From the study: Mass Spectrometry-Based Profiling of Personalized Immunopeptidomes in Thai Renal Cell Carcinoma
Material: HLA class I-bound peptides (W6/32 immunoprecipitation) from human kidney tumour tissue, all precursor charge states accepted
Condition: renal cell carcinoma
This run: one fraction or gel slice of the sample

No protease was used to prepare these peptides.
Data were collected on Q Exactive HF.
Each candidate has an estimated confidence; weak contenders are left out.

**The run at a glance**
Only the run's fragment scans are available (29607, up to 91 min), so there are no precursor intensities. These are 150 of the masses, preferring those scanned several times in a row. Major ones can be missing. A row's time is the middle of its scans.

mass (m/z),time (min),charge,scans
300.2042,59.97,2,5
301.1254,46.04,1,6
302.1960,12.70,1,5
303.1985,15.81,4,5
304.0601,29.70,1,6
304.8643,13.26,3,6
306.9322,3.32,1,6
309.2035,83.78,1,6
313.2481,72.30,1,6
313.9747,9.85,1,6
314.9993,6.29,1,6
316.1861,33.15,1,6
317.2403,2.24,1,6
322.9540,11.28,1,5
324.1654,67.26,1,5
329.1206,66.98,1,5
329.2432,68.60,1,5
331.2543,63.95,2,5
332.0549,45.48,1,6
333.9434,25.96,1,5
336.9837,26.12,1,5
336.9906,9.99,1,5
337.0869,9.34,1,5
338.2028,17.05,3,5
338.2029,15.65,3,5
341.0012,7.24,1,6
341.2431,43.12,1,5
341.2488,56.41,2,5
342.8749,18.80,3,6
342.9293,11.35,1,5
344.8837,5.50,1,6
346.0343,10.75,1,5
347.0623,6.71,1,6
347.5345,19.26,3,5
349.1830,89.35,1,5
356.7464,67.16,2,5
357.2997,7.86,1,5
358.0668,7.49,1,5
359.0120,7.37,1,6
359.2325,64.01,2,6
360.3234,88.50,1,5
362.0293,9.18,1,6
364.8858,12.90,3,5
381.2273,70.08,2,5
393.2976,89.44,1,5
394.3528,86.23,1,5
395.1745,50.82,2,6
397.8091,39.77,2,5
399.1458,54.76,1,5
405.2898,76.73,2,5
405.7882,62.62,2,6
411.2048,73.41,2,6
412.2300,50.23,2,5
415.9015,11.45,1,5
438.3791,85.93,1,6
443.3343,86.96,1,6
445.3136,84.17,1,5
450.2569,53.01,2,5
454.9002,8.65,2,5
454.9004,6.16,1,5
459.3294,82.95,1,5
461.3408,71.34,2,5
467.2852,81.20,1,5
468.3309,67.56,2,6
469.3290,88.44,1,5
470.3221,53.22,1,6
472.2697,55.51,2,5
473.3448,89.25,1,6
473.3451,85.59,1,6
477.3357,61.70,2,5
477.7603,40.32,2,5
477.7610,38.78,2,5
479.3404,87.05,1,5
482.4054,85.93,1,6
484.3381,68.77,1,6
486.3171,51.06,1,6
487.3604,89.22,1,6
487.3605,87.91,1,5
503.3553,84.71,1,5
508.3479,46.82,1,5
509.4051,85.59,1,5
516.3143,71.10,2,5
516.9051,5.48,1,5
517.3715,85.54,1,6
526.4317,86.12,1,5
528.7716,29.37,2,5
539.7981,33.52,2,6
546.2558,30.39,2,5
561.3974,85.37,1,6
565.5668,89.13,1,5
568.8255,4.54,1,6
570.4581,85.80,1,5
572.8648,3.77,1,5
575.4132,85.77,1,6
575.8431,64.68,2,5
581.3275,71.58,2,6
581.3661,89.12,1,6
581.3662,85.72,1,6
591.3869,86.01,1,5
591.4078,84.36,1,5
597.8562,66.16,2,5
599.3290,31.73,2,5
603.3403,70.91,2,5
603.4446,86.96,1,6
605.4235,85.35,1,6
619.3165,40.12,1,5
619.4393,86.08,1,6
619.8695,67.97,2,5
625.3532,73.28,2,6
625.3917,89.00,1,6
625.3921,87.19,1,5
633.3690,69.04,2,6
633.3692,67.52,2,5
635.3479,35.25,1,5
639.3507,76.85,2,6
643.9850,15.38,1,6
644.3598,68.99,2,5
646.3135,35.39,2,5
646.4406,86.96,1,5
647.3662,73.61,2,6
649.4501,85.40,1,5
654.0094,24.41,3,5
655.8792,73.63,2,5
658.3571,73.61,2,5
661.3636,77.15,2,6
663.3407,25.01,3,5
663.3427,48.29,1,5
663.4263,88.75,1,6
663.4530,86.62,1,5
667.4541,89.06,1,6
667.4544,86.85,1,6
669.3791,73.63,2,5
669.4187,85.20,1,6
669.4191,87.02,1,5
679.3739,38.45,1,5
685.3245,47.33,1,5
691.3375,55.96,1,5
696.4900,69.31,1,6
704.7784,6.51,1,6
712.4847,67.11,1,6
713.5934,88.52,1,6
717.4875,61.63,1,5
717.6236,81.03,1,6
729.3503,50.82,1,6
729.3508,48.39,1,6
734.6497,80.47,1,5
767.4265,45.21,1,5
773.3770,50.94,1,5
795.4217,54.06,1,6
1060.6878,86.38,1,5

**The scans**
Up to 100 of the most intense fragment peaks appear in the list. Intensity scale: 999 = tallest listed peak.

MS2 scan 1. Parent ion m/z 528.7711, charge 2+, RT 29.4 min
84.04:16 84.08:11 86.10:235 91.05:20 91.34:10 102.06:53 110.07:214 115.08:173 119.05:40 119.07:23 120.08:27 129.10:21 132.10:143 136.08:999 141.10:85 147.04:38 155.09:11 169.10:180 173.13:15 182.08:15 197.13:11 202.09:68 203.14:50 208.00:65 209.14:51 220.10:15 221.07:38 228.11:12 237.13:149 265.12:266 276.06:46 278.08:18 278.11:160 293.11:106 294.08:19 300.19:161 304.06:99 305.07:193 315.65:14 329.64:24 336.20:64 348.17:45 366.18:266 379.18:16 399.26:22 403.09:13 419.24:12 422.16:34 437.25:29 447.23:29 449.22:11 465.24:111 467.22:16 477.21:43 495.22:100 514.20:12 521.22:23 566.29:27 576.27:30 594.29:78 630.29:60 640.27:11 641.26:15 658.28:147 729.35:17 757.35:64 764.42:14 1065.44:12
Matched peaks:
- 132.10: y1
- 203.14: y2
- 300.19: y3
- 399.26: y4
- 764.42: y7
- 447.23: y8++
- 293.11: b2
- 422.16: b3
- 521.22: b4
- 658.28: b5
- 329.64: b5++
- 757.35: b6
- 379.18: b6++
- 640.27: b5-H2O
- 265.12: a2
- 630.29: a5
- 729.35: a6
- 141.10: internal PA-CO
- 169.10: internal PA
- 197.13: internal VP
- 209.14: internal VH-CO
- 237.13: internal VH
- 336.20: internal VHV
- 348.17: internal EVH-H2O
- 366.18: internal EVH
- 465.24: internal EVHV
- 495.22: internal EEVH
- 84.04: imm. E-H2O
- 86.10: imm. L/I
- 102.06: imm. E
- 110.07: imm. H
- 136.08: imm. Y
Candidates:
* YEEVHVPAL [99%]

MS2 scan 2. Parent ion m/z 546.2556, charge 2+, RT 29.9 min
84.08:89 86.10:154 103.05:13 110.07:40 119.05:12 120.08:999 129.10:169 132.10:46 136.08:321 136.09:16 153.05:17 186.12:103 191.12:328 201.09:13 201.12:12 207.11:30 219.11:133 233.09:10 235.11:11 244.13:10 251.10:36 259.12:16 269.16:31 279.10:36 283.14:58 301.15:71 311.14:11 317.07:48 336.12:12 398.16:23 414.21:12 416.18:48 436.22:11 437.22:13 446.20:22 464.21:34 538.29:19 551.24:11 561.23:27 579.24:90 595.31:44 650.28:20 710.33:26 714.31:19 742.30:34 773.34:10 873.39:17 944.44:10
Matched peaks:
- 132.10: y1
- 538.29: y4
- 595.31: y5
- 710.33: y6
- 873.39: y7
- 944.44: y8
- 219.11: b2
- 464.21: y8-NH3++
- 191.12: a2
- 186.12: internal GK
- 207.11: internal AY-CO
- 235.11: internal AY
- 244.13: internal KD
- 251.10: internal YD-CO
- 279.10: internal YD
- 301.15: internal DGK
- 336.12: internal YDG
- 416.18: internal DGKD
- 84.08: imm. K-NH3
- 86.10: imm. L/I
- 120.08: imm. F
- 136.08: imm. Y
Candidates:
* FAYDGKDYL [99%]

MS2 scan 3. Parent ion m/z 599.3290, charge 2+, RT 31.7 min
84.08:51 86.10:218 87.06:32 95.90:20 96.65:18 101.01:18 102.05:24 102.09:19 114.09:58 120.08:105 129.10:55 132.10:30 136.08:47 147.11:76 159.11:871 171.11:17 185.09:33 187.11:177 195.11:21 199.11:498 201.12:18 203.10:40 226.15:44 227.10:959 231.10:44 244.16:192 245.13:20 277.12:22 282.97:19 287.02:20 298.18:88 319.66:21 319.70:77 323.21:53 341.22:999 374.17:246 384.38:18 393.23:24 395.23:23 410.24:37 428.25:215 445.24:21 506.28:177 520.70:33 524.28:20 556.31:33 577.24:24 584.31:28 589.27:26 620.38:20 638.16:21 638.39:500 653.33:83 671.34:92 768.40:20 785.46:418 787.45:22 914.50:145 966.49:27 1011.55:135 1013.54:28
Matched peaks:
- 147.11: y1
- 244.16: y2
- 341.22: y3
- 428.25: y4
- 638.39: y6
- 319.70: y6++
- 785.46: y7
- 393.23: y7++
- 914.50: y8
- 1011.55: y9
- 506.28: y9++
- 187.11: b2
- 129.10: y1-H2O
- 226.15: y2-H2O
- 323.21: y3-H2O
- 410.24: y4-H2O
- 620.38: y6-H2O
- 159.11: a2
- 185.09: internal SP
- 195.11: internal PP
- 199.11: internal PE-CO
- 201.12: internal LS
- 227.10: internal PE
- 245.13: internal FP
- 277.12: internal EF
- 298.18: internal PLS
- 374.17: internal PEF
- 395.23: internal PLSP
- 445.24: internal FPLS
- 584.31: internal PEFPL
- 671.34: internal PEFPLS
- 84.08: imm. K-NH3
- 86.10: imm. L/I
- 102.05: imm. E
- 120.08: imm. F
Candidates:
* SVPEFPLSPPK [99%]

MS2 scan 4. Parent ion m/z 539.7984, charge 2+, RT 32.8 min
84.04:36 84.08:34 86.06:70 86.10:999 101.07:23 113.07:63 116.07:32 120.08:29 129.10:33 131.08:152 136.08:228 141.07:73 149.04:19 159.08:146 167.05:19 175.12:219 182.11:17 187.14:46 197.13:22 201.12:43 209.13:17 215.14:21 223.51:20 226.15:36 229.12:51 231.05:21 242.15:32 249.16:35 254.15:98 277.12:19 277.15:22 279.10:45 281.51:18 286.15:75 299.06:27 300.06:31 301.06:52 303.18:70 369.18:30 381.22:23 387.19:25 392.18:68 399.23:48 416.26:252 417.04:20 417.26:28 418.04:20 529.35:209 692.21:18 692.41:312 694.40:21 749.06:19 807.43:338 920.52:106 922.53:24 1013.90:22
Matched peaks:
- 175.12: y1
- 303.18: y2
- 416.26: y3
- 529.35: y4
- 692.41: y5
- 807.43: y6
- 920.52: y7
- 159.08: b2
- 387.19: b4
- 286.15: y2-NH3
- 399.23: y3-NH3
- 141.07: b2-H2O
- 254.15: b3-H2O
- 369.18: b4-H2O
- 131.08: a2
- 187.14: internal TL-CO
- 197.13: internal TL-H2O
- 201.12: internal LD-CO
- 215.14: internal TL
- 229.12: internal LD
- 242.15: internal LQ
- 249.16: internal YI-CO
- 277.15: internal YI
- 279.10: internal DY
- 392.18: internal LDY
- 84.04: imm. Q-NH3
- 86.10: imm. L/I
- 101.07: imm. Q
- 136.08: imm. Y
Candidates:
* GTLDYILQR [99%]

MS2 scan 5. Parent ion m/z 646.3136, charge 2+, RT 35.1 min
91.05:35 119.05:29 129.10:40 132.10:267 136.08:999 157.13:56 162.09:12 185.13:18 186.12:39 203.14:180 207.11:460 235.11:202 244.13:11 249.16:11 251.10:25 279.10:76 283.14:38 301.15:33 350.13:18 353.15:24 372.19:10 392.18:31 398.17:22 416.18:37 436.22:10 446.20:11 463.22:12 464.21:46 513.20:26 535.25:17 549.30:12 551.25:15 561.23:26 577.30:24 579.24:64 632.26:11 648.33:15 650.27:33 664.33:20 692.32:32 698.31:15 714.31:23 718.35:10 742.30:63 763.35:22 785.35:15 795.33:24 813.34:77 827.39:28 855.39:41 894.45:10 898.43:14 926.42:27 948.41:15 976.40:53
Matched peaks:
- 132.10: y1
- 203.14: y2
- 894.45: y8
- 235.11: b2
- 398.17: b3
- 513.20: b4
- 698.31: b6
- 813.34: b7
- 976.40: b8
- 185.13: y2-H2O
- 795.33: b7-H2O
- 207.11: a2
- 785.35: a7
- 948.41: a8
- 186.12: internal GK
- 244.13: internal KD
- 251.10: internal YD-CO
- 279.10: internal YD
- 301.15: internal DGK
- 350.13: internal AYD
- 392.18: internal DYI
- 416.18: internal DGKD
- 463.22: internal DYIA
- 464.21: internal YDGK
- 136.08: imm. Y
Candidates:
* YAYDGKDYIAL [50%]
* YAYDGKDYLAL [50%]
Mass alone cannot separate the I and L versions.

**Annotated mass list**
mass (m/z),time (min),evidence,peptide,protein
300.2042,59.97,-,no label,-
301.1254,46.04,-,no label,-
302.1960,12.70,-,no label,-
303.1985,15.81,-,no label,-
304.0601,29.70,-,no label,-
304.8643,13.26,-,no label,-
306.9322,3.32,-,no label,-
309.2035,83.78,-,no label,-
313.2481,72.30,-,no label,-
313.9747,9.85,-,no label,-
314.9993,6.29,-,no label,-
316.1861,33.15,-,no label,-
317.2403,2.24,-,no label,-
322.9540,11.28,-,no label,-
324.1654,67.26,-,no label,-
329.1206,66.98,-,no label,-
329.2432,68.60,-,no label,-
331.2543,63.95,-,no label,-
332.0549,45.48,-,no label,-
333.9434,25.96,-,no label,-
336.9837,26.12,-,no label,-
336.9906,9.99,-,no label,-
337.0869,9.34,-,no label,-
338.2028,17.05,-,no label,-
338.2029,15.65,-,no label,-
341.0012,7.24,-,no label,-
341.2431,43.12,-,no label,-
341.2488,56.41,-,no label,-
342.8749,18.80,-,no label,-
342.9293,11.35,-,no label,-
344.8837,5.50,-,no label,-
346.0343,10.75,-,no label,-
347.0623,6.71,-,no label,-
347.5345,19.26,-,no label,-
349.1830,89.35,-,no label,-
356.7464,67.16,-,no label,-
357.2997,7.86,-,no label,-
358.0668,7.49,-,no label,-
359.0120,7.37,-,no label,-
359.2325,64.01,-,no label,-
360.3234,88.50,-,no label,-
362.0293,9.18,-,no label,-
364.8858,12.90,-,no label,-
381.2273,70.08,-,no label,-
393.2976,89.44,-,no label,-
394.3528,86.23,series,"probably a PEG-type polymer or detergent, in a series 44.026 Da apart in neutral mass",-
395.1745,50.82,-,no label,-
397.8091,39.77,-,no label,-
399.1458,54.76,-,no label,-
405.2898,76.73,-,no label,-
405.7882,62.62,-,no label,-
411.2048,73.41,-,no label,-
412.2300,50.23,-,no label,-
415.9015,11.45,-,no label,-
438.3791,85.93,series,"probably a PEG-type polymer or detergent, in a series 44.026 Da apart in neutral mass",-
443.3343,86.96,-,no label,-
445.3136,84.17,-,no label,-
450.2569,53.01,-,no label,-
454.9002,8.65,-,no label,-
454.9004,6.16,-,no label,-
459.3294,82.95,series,"probably a PEG-type polymer or detergent, in a series 44.026 Da apart in neutral mass",-
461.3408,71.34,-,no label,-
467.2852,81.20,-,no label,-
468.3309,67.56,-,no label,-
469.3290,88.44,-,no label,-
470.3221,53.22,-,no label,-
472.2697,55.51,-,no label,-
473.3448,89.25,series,"probably a PEG-type polymer or detergent, in a series 44.026 Da apart in neutral mass",-
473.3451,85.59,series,"probably a PEG-type polymer or detergent, in a series 44.026 Da apart in neutral mass",-
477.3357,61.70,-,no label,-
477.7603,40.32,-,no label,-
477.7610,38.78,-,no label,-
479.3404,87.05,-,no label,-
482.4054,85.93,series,"probably a PEG-type polymer or detergent, in a series 44.026 Da apart in neutral mass",-
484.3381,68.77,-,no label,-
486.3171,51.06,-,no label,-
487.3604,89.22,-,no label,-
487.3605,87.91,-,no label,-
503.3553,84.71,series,"probably a PEG-type polymer or detergent, in a series 44.026 Da apart in neutral mass",-
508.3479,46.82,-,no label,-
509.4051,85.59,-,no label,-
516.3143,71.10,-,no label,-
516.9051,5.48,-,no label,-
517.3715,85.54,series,"probably a PEG-type polymer or detergent, in a series 44.026 Da apart in neutral mass",-
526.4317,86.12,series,"probably a PEG-type polymer or detergent, in a series 44.026 Da apart in neutral mass",-
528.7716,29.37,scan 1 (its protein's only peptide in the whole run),YEEVHVPAL,SNRNP200 (rests on one peptide)
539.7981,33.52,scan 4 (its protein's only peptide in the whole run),GTLDYILQR,FTO (rests on one peptide)
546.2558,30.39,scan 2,FAYDGKDYL,HLA-E
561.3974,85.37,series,"probably a PEG-type polymer or detergent, in a series 44.026 Da apart in neutral mass",-
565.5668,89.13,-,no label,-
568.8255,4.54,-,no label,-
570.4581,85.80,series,"probably a PEG-type polymer or detergent, in a series 44.026 Da apart in neutral mass",-
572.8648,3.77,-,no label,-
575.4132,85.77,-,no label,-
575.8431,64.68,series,"probably a PEG-type polymer or detergent, in a series 44.026 Da apart in neutral mass",-
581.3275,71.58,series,"probably a PEG-type polymer or detergent, in a series 44.026 Da apart in neutral mass",-
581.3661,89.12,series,"probably a PEG-type polymer or detergent, in a series 44.026 Da apart in neutral mass",-
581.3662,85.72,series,"probably a PEG-type polymer or detergent, in a series 44.026 Da apart in neutral mass",-
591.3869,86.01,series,"probably a PEG-type polymer or detergent, in a series 44.026 Da apart in neutral mass",-
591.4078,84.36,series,"probably a PEG-type polymer or detergent, in a series 44.026 Da apart in neutral mass",-
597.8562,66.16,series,"probably a PEG-type polymer or detergent, in a series 44.026 Da apart in neutral mass",-
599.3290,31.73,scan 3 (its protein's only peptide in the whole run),SVPEFPLSPPK,STMN1 (rests on one peptide)
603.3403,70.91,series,"probably a PEG-type polymer or detergent, in a series 44.026 Da apart in neutral mass",-
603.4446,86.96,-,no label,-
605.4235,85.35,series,"probably a PEG-type polymer or detergent, in a series 44.026 Da apart in neutral mass",-
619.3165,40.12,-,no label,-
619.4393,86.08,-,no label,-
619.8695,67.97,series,"probably a PEG-type polymer or detergent, in a series 44.026 Da apart in neutral mass",-
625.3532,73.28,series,"probably a PEG-type polymer or detergent, in a series 44.026 Da apart in neutral mass",-
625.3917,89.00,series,"probably a PEG-type polymer or detergent, in a series 44.026 Da apart in neutral mass",-
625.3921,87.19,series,"probably a PEG-type polymer or detergent, in a series 44.026 Da apart in neutral mass",-
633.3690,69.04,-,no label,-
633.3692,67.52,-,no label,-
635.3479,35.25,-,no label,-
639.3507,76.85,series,"probably a PEG-type polymer or detergent, in a series 44.026 Da apart in neutral mass",-
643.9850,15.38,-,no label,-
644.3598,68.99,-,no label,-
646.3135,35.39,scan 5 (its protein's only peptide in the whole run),YAYDGKDYIAL (I or L uncertain),HLA-B (or a close relative) (rests on one peptide)
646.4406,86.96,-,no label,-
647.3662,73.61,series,"probably a PEG-type polymer or detergent, in a series 44.026 Da apart in neutral mass",-
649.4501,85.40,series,"probably a PEG-type polymer or detergent, in a series 44.026 Da apart in neutral mass",-
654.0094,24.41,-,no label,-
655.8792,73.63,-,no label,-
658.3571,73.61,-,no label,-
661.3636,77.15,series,"probably a PEG-type polymer or detergent, in a series 44.026 Da apart in neutral mass",-
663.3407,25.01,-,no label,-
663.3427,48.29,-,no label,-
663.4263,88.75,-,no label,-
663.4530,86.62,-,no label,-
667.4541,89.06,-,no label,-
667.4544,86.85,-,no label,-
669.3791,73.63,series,"probably a PEG-type polymer or detergent, in a series 44.026 Da apart in neutral mass",-
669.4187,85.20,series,"probably a PEG-type polymer or detergent, in a series 44.026 Da apart in neutral mass",-
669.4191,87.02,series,"probably a PEG-type polymer or detergent, in a series 44.026 Da apart in neutral mass",-
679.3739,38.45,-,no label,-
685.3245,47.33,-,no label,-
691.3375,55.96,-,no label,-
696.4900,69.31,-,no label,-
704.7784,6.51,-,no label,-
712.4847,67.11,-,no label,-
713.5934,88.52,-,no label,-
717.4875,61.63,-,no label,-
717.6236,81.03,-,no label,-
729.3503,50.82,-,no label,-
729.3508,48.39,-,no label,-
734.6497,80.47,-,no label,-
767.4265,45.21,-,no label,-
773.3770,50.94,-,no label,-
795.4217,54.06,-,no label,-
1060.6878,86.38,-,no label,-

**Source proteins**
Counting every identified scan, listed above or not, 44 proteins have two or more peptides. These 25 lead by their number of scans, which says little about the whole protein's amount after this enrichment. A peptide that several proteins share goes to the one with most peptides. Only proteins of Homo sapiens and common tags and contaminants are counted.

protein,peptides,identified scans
"Neuroblast differentiation-associated protein AHNAK (AHNAK, Q09666)",9,14
"Macrophage colony-stimulating factor 1 receptor (CSF1R, P07333) (or a close relative)",3,14
"Eukaryotic translation initiation factor 3 subunit C-like protein (EIF3CL, B5ME19) (or a close relative)",3,6
"Vimentin (VIM, P08670)",4,5
"Complement C1q subcomponent subunit B (C1QB, P02746)",2,5
"Junction plakoglobin (JUP, P14923) (or a close relative)",2,5
"General transcription factor II-I (GTF2I, P78347)",2,5
"Plectin (PLEC, Q15149)",4,4
"HLA class I histocompatibility antigen, alpha chain E (HLA-E, P13747)",3,4
"Hsc70-interacting protein (ST13, P50502)",2,4
"Heat shock cognate 71 kDa protein (HSPA8, P11142)",2,4
"Filamin-A (FLNA, P21333)",2,4
"E3 ubiquitin-protein ligase HECTD1 (HECTD1, Q9ULT8)",2,4
"GA-binding protein alpha chain (GABPA, Q06546)",2,4
"Albumin (ALB, P02768)",3,3
"HLA class II histocompatibility antigen, DP alpha 1 chain (HLA-DPA1, P20036)",3,3
"Peptidyl-prolyl cis-trans isomerase FKBP9 (FKBP9, O95302)",2,3
"Histone H4 (H4C1, P62805)",2,3
"Probable serine carboxypeptidase CPVL (CPVL, Q9H3G5)",2,3
"Heat shock protein HSP 90-beta (HSP90AB1, P08238)",2,3
"Ribosomal protein uL30-like (RPL7L1, Q6DKI1)",2,3
"Clathrin heavy chain 1 (CLTC, Q00610)",2,3
"E3 ubiquitin-protein ligase TRIM4 (TRIM4, Q9C037)",2,3
"Vascular endothelial growth factor receptor 1 (FLT1, P17948)",2,3
"Ran GTPase-activating protein 1 (RANGAP1, P46060)",2,2